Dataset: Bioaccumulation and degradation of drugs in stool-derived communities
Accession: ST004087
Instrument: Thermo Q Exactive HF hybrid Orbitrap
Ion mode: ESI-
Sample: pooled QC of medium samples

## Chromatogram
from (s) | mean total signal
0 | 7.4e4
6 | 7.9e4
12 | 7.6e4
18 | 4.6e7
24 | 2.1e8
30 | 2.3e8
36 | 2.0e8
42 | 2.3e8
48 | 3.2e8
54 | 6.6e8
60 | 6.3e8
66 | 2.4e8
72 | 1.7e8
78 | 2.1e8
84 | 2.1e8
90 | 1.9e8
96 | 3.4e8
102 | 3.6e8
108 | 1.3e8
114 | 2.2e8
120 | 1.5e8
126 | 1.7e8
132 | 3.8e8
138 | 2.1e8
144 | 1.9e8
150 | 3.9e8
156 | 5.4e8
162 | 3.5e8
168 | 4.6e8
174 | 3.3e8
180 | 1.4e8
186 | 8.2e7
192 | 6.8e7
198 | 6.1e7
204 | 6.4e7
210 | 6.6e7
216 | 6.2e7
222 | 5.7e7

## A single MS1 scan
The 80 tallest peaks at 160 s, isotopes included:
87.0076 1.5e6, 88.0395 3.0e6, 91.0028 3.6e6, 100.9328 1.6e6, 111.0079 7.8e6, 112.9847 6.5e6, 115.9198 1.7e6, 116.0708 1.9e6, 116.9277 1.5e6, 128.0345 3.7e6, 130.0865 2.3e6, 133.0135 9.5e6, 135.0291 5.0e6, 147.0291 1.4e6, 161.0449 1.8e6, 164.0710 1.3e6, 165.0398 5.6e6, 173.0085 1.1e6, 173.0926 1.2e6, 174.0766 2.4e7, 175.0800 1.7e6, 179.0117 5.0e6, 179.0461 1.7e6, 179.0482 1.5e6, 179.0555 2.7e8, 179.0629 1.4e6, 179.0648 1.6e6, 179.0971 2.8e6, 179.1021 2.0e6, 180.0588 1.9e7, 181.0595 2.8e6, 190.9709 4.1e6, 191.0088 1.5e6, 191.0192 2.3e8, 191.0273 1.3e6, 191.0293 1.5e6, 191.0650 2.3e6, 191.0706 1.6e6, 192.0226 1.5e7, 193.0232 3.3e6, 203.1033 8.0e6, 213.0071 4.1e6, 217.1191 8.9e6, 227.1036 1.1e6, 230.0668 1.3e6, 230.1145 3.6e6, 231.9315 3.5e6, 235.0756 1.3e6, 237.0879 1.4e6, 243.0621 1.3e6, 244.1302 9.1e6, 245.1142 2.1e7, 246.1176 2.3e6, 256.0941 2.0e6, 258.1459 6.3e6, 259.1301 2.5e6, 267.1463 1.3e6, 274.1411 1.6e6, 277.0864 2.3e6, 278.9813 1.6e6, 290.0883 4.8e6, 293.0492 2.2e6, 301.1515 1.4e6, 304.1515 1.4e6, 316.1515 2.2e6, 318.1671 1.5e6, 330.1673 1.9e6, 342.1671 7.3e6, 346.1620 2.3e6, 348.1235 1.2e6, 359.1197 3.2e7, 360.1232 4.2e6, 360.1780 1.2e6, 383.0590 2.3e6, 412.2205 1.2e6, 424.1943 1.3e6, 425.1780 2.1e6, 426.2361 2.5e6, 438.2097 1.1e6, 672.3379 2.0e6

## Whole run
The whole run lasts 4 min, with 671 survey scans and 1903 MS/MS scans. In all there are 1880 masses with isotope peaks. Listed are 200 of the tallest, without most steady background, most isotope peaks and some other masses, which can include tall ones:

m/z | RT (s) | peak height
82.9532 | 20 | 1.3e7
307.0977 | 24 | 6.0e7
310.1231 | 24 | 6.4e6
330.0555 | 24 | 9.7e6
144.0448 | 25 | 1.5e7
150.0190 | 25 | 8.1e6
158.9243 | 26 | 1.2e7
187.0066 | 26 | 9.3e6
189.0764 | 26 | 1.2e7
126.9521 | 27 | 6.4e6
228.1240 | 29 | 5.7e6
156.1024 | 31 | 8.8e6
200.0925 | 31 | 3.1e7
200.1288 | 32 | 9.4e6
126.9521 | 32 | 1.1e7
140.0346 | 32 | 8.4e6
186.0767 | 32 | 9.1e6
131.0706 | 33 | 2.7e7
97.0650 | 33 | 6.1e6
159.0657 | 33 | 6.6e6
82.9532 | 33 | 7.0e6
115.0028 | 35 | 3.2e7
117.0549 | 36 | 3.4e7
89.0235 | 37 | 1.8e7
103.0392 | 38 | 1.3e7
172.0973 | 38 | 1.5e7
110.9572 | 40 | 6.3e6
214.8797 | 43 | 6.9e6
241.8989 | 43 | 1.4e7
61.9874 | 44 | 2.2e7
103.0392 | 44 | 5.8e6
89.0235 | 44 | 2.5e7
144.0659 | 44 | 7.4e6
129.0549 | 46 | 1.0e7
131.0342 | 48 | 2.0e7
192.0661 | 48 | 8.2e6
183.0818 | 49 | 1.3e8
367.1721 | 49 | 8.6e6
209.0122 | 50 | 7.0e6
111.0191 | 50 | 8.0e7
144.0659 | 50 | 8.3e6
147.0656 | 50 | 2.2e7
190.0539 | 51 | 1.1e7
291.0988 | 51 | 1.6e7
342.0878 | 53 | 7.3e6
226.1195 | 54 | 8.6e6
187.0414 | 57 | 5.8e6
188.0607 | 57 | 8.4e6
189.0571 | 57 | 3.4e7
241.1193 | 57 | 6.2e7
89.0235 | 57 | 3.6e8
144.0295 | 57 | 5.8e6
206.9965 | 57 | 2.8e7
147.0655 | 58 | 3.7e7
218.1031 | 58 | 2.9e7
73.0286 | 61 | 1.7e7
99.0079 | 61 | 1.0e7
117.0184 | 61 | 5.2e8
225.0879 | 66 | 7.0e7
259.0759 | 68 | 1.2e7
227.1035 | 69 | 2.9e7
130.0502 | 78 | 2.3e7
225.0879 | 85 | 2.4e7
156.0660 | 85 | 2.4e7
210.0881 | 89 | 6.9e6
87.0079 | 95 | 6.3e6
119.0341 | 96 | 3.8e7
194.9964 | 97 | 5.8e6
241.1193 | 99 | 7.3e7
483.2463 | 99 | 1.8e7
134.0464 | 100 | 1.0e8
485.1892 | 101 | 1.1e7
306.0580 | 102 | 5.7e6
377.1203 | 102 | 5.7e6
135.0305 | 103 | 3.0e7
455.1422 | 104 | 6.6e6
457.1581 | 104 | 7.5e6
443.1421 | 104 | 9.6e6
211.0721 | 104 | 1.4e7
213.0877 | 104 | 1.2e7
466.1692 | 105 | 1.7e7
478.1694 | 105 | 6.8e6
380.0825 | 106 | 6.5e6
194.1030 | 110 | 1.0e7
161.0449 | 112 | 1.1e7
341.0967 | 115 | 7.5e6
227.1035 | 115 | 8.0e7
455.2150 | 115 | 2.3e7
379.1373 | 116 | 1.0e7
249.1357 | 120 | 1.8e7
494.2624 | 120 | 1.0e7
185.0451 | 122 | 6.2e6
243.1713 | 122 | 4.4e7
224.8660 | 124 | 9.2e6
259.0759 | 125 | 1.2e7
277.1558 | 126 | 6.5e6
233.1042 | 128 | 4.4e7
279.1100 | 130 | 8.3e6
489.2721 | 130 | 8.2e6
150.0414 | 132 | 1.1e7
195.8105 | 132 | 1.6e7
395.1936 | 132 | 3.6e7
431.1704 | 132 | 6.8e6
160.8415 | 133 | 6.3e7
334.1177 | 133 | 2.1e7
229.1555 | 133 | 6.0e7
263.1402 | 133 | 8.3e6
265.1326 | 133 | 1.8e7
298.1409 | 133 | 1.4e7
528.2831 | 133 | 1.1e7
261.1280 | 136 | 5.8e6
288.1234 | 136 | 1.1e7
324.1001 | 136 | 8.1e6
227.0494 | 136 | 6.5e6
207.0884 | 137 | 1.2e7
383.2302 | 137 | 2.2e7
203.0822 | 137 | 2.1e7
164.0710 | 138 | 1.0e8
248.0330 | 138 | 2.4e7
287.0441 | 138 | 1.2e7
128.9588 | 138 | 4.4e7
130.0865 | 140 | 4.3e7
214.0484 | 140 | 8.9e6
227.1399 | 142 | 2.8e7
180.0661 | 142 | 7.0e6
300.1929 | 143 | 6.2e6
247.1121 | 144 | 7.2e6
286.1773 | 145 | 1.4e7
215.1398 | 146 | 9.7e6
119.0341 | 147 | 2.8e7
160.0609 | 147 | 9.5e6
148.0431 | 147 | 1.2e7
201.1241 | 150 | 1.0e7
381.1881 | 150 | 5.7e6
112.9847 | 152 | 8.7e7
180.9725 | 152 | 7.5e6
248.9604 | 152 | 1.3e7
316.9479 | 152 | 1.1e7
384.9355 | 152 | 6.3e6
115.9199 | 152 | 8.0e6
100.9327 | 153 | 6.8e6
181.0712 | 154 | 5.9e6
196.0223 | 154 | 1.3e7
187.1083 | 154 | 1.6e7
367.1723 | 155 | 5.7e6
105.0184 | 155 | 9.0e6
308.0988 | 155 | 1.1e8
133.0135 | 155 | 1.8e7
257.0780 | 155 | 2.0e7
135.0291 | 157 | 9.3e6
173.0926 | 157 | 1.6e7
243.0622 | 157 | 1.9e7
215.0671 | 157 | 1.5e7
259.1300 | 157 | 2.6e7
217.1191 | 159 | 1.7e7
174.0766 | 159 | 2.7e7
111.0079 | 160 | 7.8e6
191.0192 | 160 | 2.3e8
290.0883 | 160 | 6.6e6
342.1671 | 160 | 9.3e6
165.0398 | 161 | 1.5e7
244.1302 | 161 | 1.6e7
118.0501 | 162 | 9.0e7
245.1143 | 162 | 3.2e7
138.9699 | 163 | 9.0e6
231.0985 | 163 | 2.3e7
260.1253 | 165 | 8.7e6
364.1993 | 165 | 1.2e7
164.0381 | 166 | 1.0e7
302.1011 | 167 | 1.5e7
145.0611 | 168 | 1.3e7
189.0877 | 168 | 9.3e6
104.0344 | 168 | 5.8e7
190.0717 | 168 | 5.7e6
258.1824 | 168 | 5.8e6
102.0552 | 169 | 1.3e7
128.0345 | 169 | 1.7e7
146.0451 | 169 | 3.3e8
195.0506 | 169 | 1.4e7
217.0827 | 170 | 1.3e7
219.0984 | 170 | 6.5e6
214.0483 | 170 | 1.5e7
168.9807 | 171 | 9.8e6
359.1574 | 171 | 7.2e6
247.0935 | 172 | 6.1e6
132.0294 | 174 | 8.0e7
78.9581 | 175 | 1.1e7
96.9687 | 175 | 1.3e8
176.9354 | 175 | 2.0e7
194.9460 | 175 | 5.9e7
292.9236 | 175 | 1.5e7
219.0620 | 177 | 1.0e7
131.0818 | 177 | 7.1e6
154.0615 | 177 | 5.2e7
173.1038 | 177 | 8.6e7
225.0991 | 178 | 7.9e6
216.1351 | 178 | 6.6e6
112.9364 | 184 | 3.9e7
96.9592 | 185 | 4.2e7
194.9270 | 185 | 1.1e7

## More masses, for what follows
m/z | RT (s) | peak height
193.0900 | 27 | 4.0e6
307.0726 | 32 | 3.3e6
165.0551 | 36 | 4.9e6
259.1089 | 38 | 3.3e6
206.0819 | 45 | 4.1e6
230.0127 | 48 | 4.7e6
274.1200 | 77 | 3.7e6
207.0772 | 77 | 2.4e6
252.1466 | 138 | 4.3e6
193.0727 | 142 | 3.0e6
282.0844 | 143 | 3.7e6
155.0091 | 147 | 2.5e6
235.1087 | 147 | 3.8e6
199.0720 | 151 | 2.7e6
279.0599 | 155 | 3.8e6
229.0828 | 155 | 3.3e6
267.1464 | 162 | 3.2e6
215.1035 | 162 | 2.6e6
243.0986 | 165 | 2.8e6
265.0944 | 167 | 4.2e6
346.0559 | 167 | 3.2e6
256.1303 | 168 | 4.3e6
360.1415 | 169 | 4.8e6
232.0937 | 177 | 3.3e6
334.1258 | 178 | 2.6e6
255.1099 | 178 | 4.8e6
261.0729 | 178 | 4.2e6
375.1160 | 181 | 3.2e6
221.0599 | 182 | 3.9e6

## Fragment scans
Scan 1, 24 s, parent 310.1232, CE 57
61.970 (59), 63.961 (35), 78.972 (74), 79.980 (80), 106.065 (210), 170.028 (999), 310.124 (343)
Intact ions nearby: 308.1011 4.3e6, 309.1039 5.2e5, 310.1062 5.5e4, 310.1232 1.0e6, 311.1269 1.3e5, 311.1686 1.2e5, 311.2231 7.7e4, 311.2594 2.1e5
Neutral formula C14H21N3O3S ([M-H]-); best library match tolazamide, SMILES Cc1ccc(S(=O)(=O)NC(=O)NN2CCCCCC2)cc1. (Benzenoids / Benzene and substituted derivatives).
Assigned peaks: 310.124 = precursor; 170.028 = C7H8NO2S- (piece *NS(=O)(=O)c1ccc(C)cc1); 106.065 = C7H8N-

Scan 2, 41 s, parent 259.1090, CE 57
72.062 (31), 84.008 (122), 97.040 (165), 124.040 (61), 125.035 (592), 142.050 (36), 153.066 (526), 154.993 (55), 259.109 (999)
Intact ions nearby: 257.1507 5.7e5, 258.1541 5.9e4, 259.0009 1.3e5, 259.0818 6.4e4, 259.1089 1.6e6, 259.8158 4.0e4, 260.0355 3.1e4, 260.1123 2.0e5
Putatively cyclo(tyrosyl-prolyl) (C14H16N2O3, [M-H]-): C1(O)=NC(Cc2ccc(O)cc2)C(=O)N2CCCC12. Class: Organic acids and derivatives > Carboxylic acids and derivatives.
Assigned peaks: 259.109 = precursor; 153.066 = C7H9N2O2- (piece *C1N=C(O)C2CCCN2C1=O); 125.035 = C5H5N2O2-; 124.040 = C6H6NO2-; 97.040 = C4H5N2O-; 84.008 = C3H2NO2-

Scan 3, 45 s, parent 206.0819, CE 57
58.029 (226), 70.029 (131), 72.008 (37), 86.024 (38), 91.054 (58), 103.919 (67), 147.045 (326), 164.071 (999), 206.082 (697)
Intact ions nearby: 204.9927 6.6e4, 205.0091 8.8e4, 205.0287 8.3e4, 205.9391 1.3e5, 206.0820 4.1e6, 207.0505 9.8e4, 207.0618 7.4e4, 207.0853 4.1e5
Putatively N-acetylphenylalanine (C11H13NO3, [M-H]-): O=C(C)NC(Cc1ccccc1)C(=O)O A positional isomer or stereoisomer could give the same spectrum. Belongs to Organic acids and derivatives / Carboxylic acids and derivatives.
Assigned peaks: 206.082 = precursor; 164.071 = C9H10NO2- loss of C2H2O; 147.045 = C9H7O2- (piece *C(Cc1ccccc1)C(=O)O); 91.054 = C7H7- (piece *Cc1ccccc1); 72.008 = C2H2NO2-; 70.029 = C3H4NO-; 58.029 = C2H4NO-

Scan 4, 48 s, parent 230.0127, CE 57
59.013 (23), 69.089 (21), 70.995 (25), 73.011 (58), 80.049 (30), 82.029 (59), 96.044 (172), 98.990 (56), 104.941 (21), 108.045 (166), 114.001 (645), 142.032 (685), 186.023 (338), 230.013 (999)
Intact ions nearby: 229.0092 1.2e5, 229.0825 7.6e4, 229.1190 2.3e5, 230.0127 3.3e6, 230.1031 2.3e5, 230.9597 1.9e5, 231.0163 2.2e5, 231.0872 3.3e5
Tentatively O=C(O)C1CSC2(C(=O)O)CCC(=O)N12 (C8H9NO5S, [M-H]-). Class: Carboxylic acids and derivatives.
Chance of each structure for C8H9NO5S [M-H]-: O=C(O)C1CSC2(C(=O)O)CCC(=O)N12 (0.54); none of these (0.46)
Assigned peaks: 230.013 = precursor; 186.023 = C7H8NO3S- loss of CO2; 142.032 = C6H8NOS- loss of C2O4; 114.001 = C4H4NOS-; 108.045 = C6H6NO-; 98.990 = C4H3OS-; 96.044 = C5H6NO-; 82.029 = C4H4NO-; 80.049 = C5H6N-; 73.011 = C3H5S-

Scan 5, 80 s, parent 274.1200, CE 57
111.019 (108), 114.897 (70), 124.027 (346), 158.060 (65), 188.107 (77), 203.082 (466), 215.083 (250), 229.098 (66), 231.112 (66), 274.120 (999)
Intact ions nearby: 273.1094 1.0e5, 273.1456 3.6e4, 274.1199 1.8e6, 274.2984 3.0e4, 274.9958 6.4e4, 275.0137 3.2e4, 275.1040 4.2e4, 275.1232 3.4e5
[M-H]- of C14H17N3O3; probably Cyclo(S-Phe-S-Gln), NC(=O)CCC1NC(=O)C(Cc2ccccc2)NC1=O or a near isomer. Class: Carboxylic acids and derivatives.
Assigned peaks: 274.120 = precursor; 231.112 = C13H15N2O2- loss of HNCO; 229.098 = C13H13N2O2- loss of CH3NO; 215.083 = C12H11N2O2- loss of C2H5NO; 203.082 = C11H11N2O2- loss of C3H5NO; 188.107 = C12H14NO- loss of C2H2N2O2; 158.060 = C10H8NO-; 124.027 = C5H4N2O2-•; 111.019 = C4H3N2O2-

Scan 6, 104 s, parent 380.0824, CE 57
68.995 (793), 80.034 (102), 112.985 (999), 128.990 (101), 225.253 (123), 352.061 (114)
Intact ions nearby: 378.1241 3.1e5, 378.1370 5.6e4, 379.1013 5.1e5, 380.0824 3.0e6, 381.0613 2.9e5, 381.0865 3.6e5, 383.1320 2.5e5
Likely Adenosine, Nc1ncnc2c1ncn2C1OC(CO)C(O)C1O (C10H13N5O4, [M+CF3COO]-). Another ion of the same compound would help confirm this.
Assigned peaks: 352.061 = C11H11F3N4O6-•; 112.985 = C2F3O2-; 80.034 = CH6NO3-; 68.995 = CF3-

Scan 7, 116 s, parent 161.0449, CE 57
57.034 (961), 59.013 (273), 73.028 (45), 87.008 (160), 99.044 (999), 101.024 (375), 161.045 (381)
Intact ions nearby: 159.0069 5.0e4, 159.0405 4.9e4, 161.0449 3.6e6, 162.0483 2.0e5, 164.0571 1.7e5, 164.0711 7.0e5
Putatively Meglutol (C6H10O5, [M-H]-): CC(O)(CC(=O)O)CC(=O)O. Class: Lipids and lipid-like molecules > Fatty Acyls.
Assigned peaks: 161.045 = precursor; 101.024 = C4H5O3- (piece *C(C)(O)CC(=O)O); 99.044 = C5H7O2- loss of CH2O3; 73.028 = C3H5O2- loss of C3H4O3; 59.013 = C2H3O2- acetate or sugar cross-ring ion; 57.034 = C3H5O-

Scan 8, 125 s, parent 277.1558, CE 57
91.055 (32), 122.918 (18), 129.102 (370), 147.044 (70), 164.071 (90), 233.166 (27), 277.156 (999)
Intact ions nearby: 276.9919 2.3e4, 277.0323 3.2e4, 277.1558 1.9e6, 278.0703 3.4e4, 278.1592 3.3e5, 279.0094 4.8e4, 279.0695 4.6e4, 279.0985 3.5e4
[M-H]- of C15H22N2O3: H-Ile-Phe, CCC(C)C(N)C(=O)NC(Cc1ccccc1)C(=O)O, or an isomer much like it. Class: Carboxylic acids and derivatives.
Assigned peaks: 277.156 = precursor; 233.166 = C14H21N2O- loss of CO2; 164.071 = C9H10NO2-; 147.044 = C9H7O2-; 129.102 = C6H13N2O-; 91.055 = C7H7-

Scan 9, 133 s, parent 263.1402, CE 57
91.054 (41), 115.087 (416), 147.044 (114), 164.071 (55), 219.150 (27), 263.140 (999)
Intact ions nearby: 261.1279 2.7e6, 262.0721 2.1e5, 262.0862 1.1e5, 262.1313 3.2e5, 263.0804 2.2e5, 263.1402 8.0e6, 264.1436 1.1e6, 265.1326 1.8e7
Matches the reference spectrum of Valylphenylalanine. Formula C14H20N2O3, ion [M-H]-, structure CC(C)C(N)C(=O)NC(Cc1ccccc1)C(=O)O. (Organic acids and derivatives > Carboxylic acids and derivatives).
Assigned peaks: 263.140 = precursor; 219.150 = C13H19N2O- loss of CO2; 164.071 = C9H10NO2- (piece *NC(Cc1ccccc1)C(=O)O); 147.044 = C9H7O2- (piece *C(Cc1ccccc1)C(=O)O); 115.087 = C5H11N2O- (piece *NC(=O)C(N)C(C)C); 91.054 = C7H7- (piece *Cc1ccccc1)

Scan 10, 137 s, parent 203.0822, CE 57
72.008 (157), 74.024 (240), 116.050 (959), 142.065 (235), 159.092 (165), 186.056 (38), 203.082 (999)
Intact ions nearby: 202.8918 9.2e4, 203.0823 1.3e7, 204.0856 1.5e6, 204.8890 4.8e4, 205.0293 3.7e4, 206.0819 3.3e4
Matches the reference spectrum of Tryptophan. Formula C11H12N2O2, ion [M-H]-, structure NC(Cc1c[nH]c2ccccc12)C(=O)O. Belongs to Organoheterocyclic compounds / Indoles and derivatives.
Assigned peaks: 203.082 = precursor; 186.056 = C11H8NO2- loss of NH3; 159.092 = C10H11N2- loss of CO2; 142.065 = C10H8N- loss of CH3NO2; 116.050 = C8H6N- (piece *c1c[nH]c2ccccc12); 74.024 = C2H4NO2- glycinate; 72.008 = C2H2NO2-

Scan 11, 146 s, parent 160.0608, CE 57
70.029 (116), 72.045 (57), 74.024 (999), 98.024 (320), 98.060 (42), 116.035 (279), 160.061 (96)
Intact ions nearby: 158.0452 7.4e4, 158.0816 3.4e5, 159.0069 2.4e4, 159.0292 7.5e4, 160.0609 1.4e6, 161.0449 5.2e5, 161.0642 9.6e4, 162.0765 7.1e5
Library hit: C(NC(C)=O)(C(=O)O)C(C)O; C6H11NO4; [M-H]-. Isomers are not excluded.
Assigned peaks: 160.061 = precursor; 116.035 = C4H6NO3- loss of C2H4O; 98.024 = C4H4NO2- loss of C2H6O2; 74.024 = C2H4NO2- glycinate; 72.045 = C3H6NO- loss of C3H4O3; 70.029 = C3H4NO- loss of C3H6O3

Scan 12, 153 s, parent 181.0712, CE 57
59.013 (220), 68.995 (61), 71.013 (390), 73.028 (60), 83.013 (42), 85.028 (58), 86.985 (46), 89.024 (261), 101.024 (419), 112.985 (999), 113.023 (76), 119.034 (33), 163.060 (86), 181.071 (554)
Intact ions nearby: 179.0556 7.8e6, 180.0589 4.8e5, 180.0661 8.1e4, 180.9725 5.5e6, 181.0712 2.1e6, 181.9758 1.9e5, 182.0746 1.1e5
[M-H]- of C6H14O6; probably Mannitol, OCC(O)C(O)C(O)C(O)CO or a near isomer. Class: Organooxygen compounds. The spectrum may be mixed.
Assigned peaks: 181.071 = precursor; 163.060 = C6H11O5- loss of H2O; 113.023 = C5H5O3-; 101.024 = C4H5O3-; 89.024 = C3H5O3- loss of C3H8O3; 85.028 = C4H5O2-; 83.013 = C4H3O2-; 73.028 = C3H5O2-; 71.013 = C3H3O2-; 59.013 = C2H3O2-

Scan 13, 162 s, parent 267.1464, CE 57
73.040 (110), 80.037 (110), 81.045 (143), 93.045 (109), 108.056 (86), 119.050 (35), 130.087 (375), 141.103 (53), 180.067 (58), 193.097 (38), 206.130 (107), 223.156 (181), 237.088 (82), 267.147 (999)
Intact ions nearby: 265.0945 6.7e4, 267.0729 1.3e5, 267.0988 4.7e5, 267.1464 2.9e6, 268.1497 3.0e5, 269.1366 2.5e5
Tentatively Histidinyl-Leucine, CC(C)CC(NC(=O)C(N)Cc1c[nH]cn1)C(=O)O or a related isomer (C12H20N4O3, [M-H]-). Class: Carboxylic acids and derivatives.
Chance of each structure for C12H20N4O3 [M-H]-: Histidinyl-Leucine, CC(C)CC(NC(=O)C(N)Cc1c[nH]cn1)C(=O)O (0.26); Histidinyl-Isoleucine, CCC(C)C(NC(=O)C(N)Cc1c[nH]cn1)C(=O)O (0.16); none of these (0.58)
Assigned peaks: 267.147 = precursor; 223.156 = C11H19N4O- loss of CO2; 206.130 = C11H16N3O- loss of CH3NO2; 193.097 = C10H13N2O2- loss of C2H6N2O; 180.067 = C9H10NO3- loss of C3H9N3; 141.103 = C7H13N2O-; 130.087 = C6H12NO2-; 119.050 = C8H7O-; 108.056 = C5H6N3-; 93.045 = C5H5N2-; 81.045 = C4H5N2-; 80.037 = C4H4N2-•; 73.040 = C2H5N2O-

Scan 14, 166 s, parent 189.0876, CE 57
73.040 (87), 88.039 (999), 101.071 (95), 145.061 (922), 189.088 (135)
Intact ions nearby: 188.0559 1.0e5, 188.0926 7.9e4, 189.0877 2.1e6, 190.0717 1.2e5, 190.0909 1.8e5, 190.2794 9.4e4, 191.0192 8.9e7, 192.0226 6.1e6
Tentatively H-thr-ala-oh, CC(NC(=O)C(N)C(C)O)C(=O)O or a related isomer (C7H14N2O4, [M-H]-). Class: Carboxylic acids and derivatives.
Assigned peaks: 189.088 = precursor; 145.061 = C5H9N2O3- loss of C2H4O; 101.071 = C4H9N2O- loss of C3H4O3; 88.039 = C3H6NO2-; 73.040 = C2H5N2O-

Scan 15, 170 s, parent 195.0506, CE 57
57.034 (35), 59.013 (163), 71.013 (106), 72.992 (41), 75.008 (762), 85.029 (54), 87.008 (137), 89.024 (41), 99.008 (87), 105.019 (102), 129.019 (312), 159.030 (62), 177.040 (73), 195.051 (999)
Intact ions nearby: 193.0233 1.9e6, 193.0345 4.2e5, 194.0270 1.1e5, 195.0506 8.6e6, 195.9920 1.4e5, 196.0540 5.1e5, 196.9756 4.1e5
C6H12O7, [M-H]-: Gluconic acid or an isomer (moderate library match). O=C(O)C(O)C(O)C(O)C(O)CO. Belongs to Organooxygen compounds.
Assigned peaks: 195.051 = precursor; 177.040 = C6H9O6- loss of H2O; 159.030 = C6H7O5- loss of 2 H2O; 129.019 = C5H5O4-; 99.008 = C4H3O3-; 89.024 = C3H5O3-; 87.008 = C3H3O3-; 85.029 = C4H5O2-; 75.008 = C2H3O3-; 72.992 = C2HO3-; 71.013 = C3H3O2-; 59.013 = C2H3O2-; 57.034 = C3H5O-

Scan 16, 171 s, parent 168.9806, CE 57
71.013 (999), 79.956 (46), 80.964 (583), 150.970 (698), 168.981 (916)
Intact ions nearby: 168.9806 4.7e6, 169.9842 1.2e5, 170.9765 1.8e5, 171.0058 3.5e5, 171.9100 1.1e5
Likely 3-sulfolactic acid, O=C(O)C(O)CS(=O)(=O)O (C3H6O6S, [M-H]-).
Chance of each structure for C3H6O6S [M-H]-: 3-sulfolactic acid, O=C(O)C(O)CS(=O)(=O)O (0.77); none of these (0.23)
Assigned peaks: 168.981 = precursor; 150.970 = C3H3O5S- loss of H2O; 80.964 = HO3S- loss of C3H4O3; 71.013 = C3H3O2- loss of H2O4S

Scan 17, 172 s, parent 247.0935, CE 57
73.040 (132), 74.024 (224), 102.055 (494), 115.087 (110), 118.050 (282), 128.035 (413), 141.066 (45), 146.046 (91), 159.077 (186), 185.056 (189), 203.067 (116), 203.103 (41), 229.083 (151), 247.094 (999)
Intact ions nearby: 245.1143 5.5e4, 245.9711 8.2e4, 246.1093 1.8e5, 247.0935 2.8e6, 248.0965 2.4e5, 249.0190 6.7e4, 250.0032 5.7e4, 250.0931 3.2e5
Tentatively Thr-Glu, CC(O)C(N)C(=O)NC(CCC(=O)O)C(=O)O or a related isomer (C9H16N2O6, [M-H]-). Class: Carboxylic acids and derivatives.
Assigned peaks: 247.094 = precursor; 229.083 = C9H13N2O5- loss of H2O; 203.103 = C8H15N2O4- loss of CO2; 203.067 = C7H11N2O5- loss of C2H4O; 185.056 = C7H9N2O4- loss of C2H6O2; 159.077 = C6H11N2O3- loss of C3H4O3; 146.046 = C5H8NO4-; 141.066 = C6H9N2O2-; 128.035 = C5H6NO3-; 118.050 = C4H8NO3-; 115.087 = C5H11N2O-; 102.055 = C4H8NO2-; 74.024 = C2H4NO2-; 73.040 = C2H5N2O-

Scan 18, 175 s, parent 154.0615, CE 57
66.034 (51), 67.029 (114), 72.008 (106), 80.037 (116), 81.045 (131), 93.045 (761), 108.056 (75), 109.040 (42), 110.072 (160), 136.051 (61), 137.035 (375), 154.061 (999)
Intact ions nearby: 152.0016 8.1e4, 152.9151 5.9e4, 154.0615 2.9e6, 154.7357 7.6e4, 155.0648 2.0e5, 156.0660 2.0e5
Putatively histidine (C6H9N3O2, [M-H]-): NC(Cc1cnc[nH]1)C(=O)O. Class: Carboxylic acids and derivatives.
Assigned peaks: 154.061 = precursor; 137.035 = C6H5N2O2- loss of NH3; 136.051 = C6H6N3O- loss of H2O; 110.072 = C5H8N3- loss of CO2; 109.040 = C5H5N2O- loss of CH3NO; 108.056 = C5H6N3- loss of CH2O2; 93.045 = C5H5N2- loss of CH3NO2; 81.045 = C4H5N2- (piece *Cc1cnc[nH]1); 80.037 = C4H4N2-•; 72.008 = C2H2NO2- loss of C4H6N2; 67.029 = C3H3N2- loss of C3H5NO2; 66.034 = C4H4N- loss of C2H4N2O2

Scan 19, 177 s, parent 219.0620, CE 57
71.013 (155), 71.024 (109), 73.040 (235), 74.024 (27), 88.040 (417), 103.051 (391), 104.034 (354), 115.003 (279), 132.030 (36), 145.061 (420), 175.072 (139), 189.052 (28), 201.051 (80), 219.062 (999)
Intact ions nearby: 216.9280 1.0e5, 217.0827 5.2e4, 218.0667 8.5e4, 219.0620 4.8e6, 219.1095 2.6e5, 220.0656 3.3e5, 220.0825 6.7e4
Tentatively H-ser-asp-oh, NC(CO)C(=O)NC(CC(=O)O)C(=O)O or a related isomer (C7H12N2O6, [M-H]-). Class: Carboxylic acids and derivatives.
Assigned peaks: 219.062 = precursor; 201.051 = C7H9N2O5- loss of H2O; 189.052 = C6H9N2O5- loss of CH2O; 175.072 = C6H11N2O4- loss of CO2; 145.061 = C5H9N2O3- loss of C2H2O3; 132.030 = C4H6NO4- loss of C3H5NO2; 115.003 = C4H3O4-; 104.034 = C3H6NO3-; 103.051 = C3H7N2O2-; 88.040 = C3H6NO2-; 74.024 = C2H4NO2-; 73.040 = C2H5N2O-; 71.024 = C2H3N2O-; 71.013 = C3H3O2-

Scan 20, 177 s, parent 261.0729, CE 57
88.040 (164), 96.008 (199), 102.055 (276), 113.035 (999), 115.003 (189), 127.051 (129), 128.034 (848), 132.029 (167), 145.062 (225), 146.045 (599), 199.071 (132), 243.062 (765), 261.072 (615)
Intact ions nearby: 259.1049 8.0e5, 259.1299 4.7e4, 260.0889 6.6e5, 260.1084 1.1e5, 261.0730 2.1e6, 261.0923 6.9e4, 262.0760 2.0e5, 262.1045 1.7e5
Asp-Glu, C9H14N2O7, [M-H]-, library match (level 2). SMILES C(N)(CC(=O)O)C(=O)NC(CCC(=O)O)C(=O)O. (Carboxylic acids and derivatives).
Assigned peaks: 261.072 = precursor; 243.062 = C9H11N2O6- loss of H2O; 199.071 = C8H11N2O4- loss of CH2O3; 146.045 = C5H8NO4- (piece *NC(CCC(=O)O)C(=O)O); 128.034 = C5H6NO3-; 113.035 = C4H5N2O2-; 102.055 = C4H8NO2-; 96.008 = C4H2NO2-

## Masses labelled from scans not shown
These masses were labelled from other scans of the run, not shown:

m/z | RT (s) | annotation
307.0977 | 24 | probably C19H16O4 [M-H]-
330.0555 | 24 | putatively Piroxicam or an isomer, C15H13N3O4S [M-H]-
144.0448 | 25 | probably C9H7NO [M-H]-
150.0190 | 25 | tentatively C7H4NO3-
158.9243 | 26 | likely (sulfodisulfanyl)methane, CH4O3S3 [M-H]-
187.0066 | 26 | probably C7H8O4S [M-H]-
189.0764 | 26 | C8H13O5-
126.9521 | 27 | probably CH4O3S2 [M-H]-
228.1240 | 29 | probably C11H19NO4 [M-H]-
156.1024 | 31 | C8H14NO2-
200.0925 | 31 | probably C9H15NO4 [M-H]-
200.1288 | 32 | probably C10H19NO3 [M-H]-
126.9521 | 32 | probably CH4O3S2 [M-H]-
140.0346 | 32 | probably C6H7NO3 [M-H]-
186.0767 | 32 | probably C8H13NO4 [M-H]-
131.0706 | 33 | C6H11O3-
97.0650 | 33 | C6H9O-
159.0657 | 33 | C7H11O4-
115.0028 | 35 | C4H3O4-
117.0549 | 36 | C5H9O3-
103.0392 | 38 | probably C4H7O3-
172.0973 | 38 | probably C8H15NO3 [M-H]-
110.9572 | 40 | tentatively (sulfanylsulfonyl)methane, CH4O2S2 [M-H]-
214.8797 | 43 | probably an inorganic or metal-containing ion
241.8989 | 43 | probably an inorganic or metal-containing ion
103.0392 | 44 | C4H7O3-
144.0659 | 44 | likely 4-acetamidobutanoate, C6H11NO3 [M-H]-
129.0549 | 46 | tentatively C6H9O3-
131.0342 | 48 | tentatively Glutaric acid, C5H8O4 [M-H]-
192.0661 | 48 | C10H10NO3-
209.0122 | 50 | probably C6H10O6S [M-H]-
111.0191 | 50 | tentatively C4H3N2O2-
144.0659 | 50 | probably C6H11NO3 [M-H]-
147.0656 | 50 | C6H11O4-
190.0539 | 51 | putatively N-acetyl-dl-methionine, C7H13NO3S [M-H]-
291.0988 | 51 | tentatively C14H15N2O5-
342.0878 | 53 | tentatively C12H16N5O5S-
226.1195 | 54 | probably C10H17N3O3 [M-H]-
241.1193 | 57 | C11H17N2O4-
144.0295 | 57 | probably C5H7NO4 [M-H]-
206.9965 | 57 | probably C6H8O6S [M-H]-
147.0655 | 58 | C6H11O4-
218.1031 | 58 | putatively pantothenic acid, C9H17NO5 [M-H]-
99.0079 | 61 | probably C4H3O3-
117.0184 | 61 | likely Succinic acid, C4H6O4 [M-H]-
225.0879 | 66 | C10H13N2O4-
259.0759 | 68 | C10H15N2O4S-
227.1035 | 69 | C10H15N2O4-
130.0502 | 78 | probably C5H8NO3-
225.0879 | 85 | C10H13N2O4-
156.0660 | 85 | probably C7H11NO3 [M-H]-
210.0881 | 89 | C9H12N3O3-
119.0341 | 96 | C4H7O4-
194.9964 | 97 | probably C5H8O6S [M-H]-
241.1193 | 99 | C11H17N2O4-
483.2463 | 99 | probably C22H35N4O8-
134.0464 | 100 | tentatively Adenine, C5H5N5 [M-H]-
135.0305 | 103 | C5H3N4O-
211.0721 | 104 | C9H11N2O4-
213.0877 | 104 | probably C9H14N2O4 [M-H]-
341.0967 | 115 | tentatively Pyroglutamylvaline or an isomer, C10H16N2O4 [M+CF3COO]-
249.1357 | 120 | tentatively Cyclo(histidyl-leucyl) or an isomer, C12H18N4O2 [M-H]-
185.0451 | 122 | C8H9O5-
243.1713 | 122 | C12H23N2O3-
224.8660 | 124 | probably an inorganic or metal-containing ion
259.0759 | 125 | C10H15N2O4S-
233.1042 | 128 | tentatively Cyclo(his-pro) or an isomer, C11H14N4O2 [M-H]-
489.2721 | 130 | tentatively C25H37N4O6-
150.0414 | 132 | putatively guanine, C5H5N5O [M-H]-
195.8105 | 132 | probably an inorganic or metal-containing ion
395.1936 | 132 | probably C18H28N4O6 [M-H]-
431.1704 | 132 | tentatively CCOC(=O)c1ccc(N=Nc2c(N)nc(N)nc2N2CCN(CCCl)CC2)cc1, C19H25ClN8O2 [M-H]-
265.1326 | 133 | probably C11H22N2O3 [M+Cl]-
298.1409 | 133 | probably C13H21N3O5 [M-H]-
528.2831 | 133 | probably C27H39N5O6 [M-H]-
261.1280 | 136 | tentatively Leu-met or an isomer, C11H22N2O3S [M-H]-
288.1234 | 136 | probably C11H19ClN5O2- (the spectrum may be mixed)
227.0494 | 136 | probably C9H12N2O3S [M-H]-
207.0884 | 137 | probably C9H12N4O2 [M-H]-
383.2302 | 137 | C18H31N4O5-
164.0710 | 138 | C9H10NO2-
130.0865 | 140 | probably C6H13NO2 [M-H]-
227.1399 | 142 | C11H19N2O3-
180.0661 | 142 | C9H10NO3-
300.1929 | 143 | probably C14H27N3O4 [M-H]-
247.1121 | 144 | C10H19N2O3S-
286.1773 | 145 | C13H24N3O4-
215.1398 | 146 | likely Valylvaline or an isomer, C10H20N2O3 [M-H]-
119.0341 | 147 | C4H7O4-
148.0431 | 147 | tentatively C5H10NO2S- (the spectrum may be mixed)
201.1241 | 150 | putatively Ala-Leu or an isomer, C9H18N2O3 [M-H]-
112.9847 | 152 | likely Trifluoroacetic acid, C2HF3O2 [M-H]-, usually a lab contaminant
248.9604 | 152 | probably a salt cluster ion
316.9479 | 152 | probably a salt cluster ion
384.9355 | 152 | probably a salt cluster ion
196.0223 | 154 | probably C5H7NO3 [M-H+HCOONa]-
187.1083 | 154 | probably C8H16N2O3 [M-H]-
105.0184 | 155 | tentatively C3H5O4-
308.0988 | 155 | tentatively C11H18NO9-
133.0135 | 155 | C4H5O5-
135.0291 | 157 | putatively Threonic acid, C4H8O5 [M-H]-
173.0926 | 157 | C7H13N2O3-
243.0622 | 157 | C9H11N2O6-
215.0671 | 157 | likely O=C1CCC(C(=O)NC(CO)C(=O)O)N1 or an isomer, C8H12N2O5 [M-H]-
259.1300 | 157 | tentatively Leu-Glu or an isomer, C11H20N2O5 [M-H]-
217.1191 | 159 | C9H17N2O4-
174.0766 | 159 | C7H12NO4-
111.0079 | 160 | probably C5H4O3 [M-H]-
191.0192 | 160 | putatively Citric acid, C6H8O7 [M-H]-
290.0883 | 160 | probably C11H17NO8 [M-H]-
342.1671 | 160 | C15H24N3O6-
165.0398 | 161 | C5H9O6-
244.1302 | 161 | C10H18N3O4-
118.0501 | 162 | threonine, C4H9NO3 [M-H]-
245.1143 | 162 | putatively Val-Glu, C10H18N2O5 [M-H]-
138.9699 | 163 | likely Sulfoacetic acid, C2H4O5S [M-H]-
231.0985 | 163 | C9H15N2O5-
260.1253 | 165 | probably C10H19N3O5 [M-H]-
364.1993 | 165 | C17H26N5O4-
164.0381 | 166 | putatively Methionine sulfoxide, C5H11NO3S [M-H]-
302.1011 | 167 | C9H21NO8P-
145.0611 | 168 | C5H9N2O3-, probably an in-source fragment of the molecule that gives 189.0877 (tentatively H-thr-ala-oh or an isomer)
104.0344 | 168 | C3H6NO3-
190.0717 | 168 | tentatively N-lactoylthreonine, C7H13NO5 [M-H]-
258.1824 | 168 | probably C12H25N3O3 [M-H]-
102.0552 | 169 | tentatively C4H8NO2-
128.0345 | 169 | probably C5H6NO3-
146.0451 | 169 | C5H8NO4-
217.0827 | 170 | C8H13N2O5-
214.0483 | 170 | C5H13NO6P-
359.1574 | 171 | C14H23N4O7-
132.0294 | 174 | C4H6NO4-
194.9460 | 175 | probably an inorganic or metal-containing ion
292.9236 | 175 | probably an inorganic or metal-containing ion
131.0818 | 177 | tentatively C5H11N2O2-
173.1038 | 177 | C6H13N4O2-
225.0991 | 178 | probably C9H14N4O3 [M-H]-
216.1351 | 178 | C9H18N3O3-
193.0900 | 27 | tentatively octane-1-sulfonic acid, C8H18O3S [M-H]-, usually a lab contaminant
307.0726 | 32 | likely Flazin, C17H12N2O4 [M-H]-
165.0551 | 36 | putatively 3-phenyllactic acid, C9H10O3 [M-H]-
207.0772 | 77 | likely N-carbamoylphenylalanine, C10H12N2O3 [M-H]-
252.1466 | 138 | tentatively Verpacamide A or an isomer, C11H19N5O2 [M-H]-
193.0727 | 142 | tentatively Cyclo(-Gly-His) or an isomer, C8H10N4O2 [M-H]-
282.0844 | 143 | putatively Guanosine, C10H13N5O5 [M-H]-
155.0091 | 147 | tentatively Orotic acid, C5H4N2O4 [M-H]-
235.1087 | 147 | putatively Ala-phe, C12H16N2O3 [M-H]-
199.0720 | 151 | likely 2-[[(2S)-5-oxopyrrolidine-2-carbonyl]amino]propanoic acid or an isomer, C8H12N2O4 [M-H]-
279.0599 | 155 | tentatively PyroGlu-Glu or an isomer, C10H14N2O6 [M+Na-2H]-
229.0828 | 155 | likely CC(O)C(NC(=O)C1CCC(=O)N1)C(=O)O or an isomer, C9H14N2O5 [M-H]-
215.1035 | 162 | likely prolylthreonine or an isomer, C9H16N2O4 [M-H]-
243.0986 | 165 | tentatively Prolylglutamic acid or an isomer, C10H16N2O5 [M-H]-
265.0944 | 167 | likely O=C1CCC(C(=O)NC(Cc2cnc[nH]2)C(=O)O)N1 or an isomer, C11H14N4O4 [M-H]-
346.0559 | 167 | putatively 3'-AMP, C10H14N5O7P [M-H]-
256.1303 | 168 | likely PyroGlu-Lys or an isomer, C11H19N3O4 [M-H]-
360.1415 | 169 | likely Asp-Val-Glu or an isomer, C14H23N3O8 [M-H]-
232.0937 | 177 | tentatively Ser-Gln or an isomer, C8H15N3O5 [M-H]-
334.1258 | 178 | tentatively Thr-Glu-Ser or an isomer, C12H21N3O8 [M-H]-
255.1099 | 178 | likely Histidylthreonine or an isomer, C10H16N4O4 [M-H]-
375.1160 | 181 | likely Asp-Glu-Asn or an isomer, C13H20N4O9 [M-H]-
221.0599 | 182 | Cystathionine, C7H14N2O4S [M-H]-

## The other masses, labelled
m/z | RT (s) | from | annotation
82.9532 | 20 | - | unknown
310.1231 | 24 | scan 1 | putatively tolazamide, C14H21N3O3S [M-H]-
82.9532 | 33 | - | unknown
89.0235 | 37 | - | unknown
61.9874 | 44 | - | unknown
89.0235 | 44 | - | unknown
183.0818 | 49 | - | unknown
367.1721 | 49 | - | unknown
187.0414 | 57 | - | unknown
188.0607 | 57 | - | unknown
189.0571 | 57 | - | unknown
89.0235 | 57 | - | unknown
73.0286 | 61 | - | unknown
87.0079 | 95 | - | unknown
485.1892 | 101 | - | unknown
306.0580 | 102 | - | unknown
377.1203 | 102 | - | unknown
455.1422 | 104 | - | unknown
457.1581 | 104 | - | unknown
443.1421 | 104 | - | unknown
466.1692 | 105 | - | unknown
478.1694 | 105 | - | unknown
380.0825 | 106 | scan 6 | likely Adenosine, C10H13N5O4 [M+CF3COO]-
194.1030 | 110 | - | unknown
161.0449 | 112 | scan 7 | putatively Meglutol, C6H10O5 [M-H]-
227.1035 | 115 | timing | probably [M-H]- of the molecule that gives 341.0967 (tentatively Pyroglutamylvaline or an isomer)
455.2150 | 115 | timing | probably [2M-H]- of the molecule that gives 341.0967 (tentatively Pyroglutamylvaline or an isomer)
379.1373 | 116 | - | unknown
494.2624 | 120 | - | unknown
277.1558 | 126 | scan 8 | H-Ile-Phe or an isomer, C15H22N2O3 [M-H]-
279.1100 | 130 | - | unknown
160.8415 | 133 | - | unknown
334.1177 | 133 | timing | probably [M+Cl]- of the molecule that gives 298.1409 (C13H21N3O5)
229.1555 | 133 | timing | probably [M-H]- of the molecule that gives 265.1326 (C11H22N2O3)
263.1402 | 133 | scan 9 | putatively Valylphenylalanine, C14H20N2O3 [M-H]-
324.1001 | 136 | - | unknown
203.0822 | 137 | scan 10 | putatively Tryptophan, C11H12N2O2 [M-H]-
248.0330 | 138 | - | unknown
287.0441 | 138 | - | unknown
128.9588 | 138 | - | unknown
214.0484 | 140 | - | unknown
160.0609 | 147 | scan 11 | putatively CC(=O)NC(C(=O)O)C(C)O, C6H11NO4 [M-H]-
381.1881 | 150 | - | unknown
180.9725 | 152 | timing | probably [M-H+HCOONa]- of the molecule that gives 112.9847 (likely Trifluoroacetic acid), usually a lab contaminant
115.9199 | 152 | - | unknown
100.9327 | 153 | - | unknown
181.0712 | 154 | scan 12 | likely Mannitol or an isomer, C6H14O6 [M-H]- (the spectrum may be mixed)
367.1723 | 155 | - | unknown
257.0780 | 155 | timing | probably [M-H]- of the molecule that gives 279.0599 (tentatively PyroGlu-Glu or an isomer)
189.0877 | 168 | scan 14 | tentatively H-thr-ala-oh or an isomer, C7H14N2O4 [M-H]-
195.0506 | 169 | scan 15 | tentatively Gluconic acid or an isomer, C6H12O7 [M-H]-
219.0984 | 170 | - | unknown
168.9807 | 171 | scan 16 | likely 3-sulfolactic acid, C3H6O6S [M-H]-
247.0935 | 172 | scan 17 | tentatively Thr-Glu or an isomer, C9H16N2O6 [M-H]-
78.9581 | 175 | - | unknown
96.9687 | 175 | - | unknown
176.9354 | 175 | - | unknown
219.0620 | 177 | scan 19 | tentatively H-ser-asp-oh or an isomer, C7H12N2O6 [M-H]-
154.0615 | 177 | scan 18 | putatively histidine, C6H9N3O2 [M-H]-
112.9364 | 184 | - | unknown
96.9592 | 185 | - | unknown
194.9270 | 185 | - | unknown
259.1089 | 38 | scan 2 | putatively cyclo(tyrosyl-prolyl), C14H16N2O3 [M-H]-
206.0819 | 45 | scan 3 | putatively N-acetylphenylalanine, C11H13NO3 [M-H]-
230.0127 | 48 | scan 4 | tentatively O=C(O)C1CSC2(C(=O)O)CCC(=O)N12, C8H9NO5S [M-H]-
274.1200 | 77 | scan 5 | likely Cyclo(S-Phe-S-Gln) or an isomer, C14H17N3O3 [M-H]-
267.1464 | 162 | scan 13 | tentatively Histidinyl-Leucine or an isomer, C12H20N4O3 [M-H]-
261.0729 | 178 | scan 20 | putatively Asp-Glu, C9H14N2O7 [M-H]-

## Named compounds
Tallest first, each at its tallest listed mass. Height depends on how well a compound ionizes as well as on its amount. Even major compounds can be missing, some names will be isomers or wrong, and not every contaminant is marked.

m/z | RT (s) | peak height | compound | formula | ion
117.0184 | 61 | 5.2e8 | likely Succinic acid | C4H6O4 | [M-H]-
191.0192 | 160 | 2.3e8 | putatively Citric acid | C6H8O7 | [M-H]-
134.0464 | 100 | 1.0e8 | tentatively Adenine | C5H5N5 | [M-H]-
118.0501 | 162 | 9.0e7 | threonine | C4H9NO3 | [M-H]-
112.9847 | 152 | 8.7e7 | likely Trifluoroacetic acid, usually a lab contaminant | C2HF3O2 | [M-H]-
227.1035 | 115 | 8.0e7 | tentatively Pyroglutamylvaline or an isomer | C10H16N2O4 | probably [M-H]-
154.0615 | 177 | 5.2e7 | putatively histidine | C6H9N3O2 | [M-H]-
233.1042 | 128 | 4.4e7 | tentatively Cyclo(his-pro) or an isomer | C11H14N4O2 | [M-H]-
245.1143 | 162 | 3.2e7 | putatively Val-Glu | C10H18N2O5 | [M-H]-
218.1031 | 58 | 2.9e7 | putatively pantothenic acid | C9H17NO5 | [M-H]-
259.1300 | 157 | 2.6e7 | tentatively Leu-Glu or an isomer | C11H20N2O5 | [M-H]-
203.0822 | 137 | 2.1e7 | putatively Tryptophan | C11H12N2O2 | [M-H]-
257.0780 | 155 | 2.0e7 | tentatively PyroGlu-Glu or an isomer | C10H14N2O6 | probably [M-H]-
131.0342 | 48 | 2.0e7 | tentatively Glutaric acid | C5H8O4 | [M-H]-
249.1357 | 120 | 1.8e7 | tentatively Cyclo(histidyl-leucyl) or an isomer | C12H18N4O2 | [M-H]-
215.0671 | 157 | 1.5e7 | likely O=C1CCC(C(=O)NC(CO)C(=O)O)N1 or an isomer | C8H12N2O5 | [M-H]-
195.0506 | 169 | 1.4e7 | tentatively Gluconic acid or an isomer | C6H12O7 | [M-H]-
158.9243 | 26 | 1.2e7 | likely (sulfodisulfanyl)methane | CH4O3S3 | [M-H]-
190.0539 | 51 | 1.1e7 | putatively N-acetyl-dl-methionine | C7H13NO3S | [M-H]-
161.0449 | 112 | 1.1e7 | putatively Meglutol | C6H10O5 | [M-H]-
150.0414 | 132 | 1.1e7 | putatively guanine | C5H5N5O | [M-H]-
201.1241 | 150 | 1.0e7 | putatively Ala-Leu or an isomer | C9H18N2O3 | [M-H]-
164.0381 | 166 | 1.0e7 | putatively Methionine sulfoxide | C5H11NO3S | [M-H]-
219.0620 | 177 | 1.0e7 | tentatively H-ser-asp-oh or an isomer | C7H12N2O6 | [M-H]-
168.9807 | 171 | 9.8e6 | likely 3-sulfolactic acid | C3H6O6S | [M-H]-
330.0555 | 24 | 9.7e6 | putatively Piroxicam or an isomer | C15H13N3O4S | [M-H]-
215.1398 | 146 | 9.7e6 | likely Valylvaline or an isomer | C10H20N2O3 | [M-H]-
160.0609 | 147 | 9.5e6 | putatively CC(=O)NC(C(=O)O)C(C)O | C6H11NO4 | [M-H]-
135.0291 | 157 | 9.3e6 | putatively Threonic acid | C4H8O5 | [M-H]-
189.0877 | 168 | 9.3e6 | tentatively H-thr-ala-oh or an isomer | C7H14N2O4 | [M-H]-
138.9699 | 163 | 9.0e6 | likely Sulfoacetic acid | C2H4O5S | [M-H]-
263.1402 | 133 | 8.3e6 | putatively Valylphenylalanine | C14H20N2O3 | [M-H]-
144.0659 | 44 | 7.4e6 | likely 4-acetamidobutanoate | C6H11NO3 | [M-H]-
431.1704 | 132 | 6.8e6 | tentatively CCOC(=O)c1ccc(N=Nc2c(N)nc(N)nc2N2CCN(CCCl)CC2)cc1 | C19H25ClN8O2 | [M-H]-
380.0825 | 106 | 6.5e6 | likely Adenosine | C10H13N5O4 | [M+CF3COO]-
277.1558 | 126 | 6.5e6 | H-Ile-Phe or an isomer | C15H22N2O3 | [M-H]-
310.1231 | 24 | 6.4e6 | putatively tolazamide | C14H21N3O3S | [M-H]-
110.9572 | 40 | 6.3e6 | tentatively (sulfanylsulfonyl)methane | CH4O2S2 | [M-H]-
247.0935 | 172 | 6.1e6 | tentatively Thr-Glu or an isomer | C9H16N2O6 | [M-H]-
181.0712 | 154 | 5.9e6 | likely Mannitol or an isomer (the spectrum may be mixed) | C6H14O6 | [M-H]-
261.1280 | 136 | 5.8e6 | tentatively Leu-met or an isomer | C11H22N2O3S | [M-H]-
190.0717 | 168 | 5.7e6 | tentatively N-lactoylthreonine | C7H13NO5 | [M-H]-
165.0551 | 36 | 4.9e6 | putatively 3-phenyllactic acid | C9H10O3 | [M-H]-
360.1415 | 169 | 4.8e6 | likely Asp-Val-Glu or an isomer | C14H23N3O8 | [M-H]-
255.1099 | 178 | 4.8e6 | likely Histidylthreonine or an isomer | C10H16N4O4 | [M-H]-
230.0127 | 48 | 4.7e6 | tentatively O=C(O)C1CSC2(C(=O)O)CCC(=O)N12 | C8H9NO5S | [M-H]-
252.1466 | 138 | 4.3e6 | tentatively Verpacamide A or an isomer | C11H19N5O2 | [M-H]-
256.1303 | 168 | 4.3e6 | likely PyroGlu-Lys or an isomer | C11H19N3O4 | [M-H]-
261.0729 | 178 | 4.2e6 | putatively Asp-Glu | C9H14N2O7 | [M-H]-
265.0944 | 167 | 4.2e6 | likely O=C1CCC(C(=O)NC(Cc2cnc[nH]2)C(=O)O)N1 or an isomer | C11H14N4O4 | [M-H]-
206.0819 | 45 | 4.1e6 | putatively N-acetylphenylalanine | C11H13NO3 | [M-H]-
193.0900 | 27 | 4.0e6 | tentatively octane-1-sulfonic acid, usually a lab contaminant | C8H18O3S | [M-H]-
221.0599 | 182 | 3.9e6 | Cystathionine | C7H14N2O4S | [M-H]-
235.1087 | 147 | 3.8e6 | putatively Ala-phe | C12H16N2O3 | [M-H]-
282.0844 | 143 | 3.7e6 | putatively Guanosine | C10H13N5O5 | [M-H]-
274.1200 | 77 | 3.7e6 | likely Cyclo(S-Phe-S-Gln) or an isomer | C14H17N3O3 | [M-H]-
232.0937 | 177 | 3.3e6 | tentatively Ser-Gln or an isomer | C8H15N3O5 | [M-H]-
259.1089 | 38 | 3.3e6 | putatively cyclo(tyrosyl-prolyl) | C14H16N2O3 | [M-H]-
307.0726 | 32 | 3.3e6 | likely Flazin | C17H12N2O4 | [M-H]-
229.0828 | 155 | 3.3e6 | likely CC(O)C(NC(=O)C1CCC(=O)N1)C(=O)O or an isomer | C9H14N2O5 | [M-H]-
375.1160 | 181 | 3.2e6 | likely Asp-Glu-Asn or an isomer | C13H20N4O9 | [M-H]-
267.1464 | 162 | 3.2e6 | tentatively Histidinyl-Leucine or an isomer | C12H20N4O3 | [M-H]-
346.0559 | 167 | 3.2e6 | putatively 3'-AMP | C10H14N5O7P | [M-H]-
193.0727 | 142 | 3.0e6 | tentatively Cyclo(-Gly-His) or an isomer | C8H10N4O2 | [M-H]-
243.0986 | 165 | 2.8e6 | tentatively Prolylglutamic acid or an isomer | C10H16N2O5 | [M-H]-
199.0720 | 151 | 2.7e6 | likely 2-[[(2S)-5-oxopyrrolidine-2-carbonyl]amino]propanoic acid or an isomer | C8H12N2O4 | [M-H]-
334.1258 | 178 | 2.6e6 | tentatively Thr-Glu-Ser or an isomer | C12H21N3O8 | [M-H]-
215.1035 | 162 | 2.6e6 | likely prolylthreonine or an isomer | C9H16N2O4 | [M-H]-
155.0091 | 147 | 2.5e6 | tentatively Orotic acid | C5H4N2O4 | [M-H]-
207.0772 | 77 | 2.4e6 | likely N-carbamoylphenylalanine | C10H12N2O3 | [M-H]-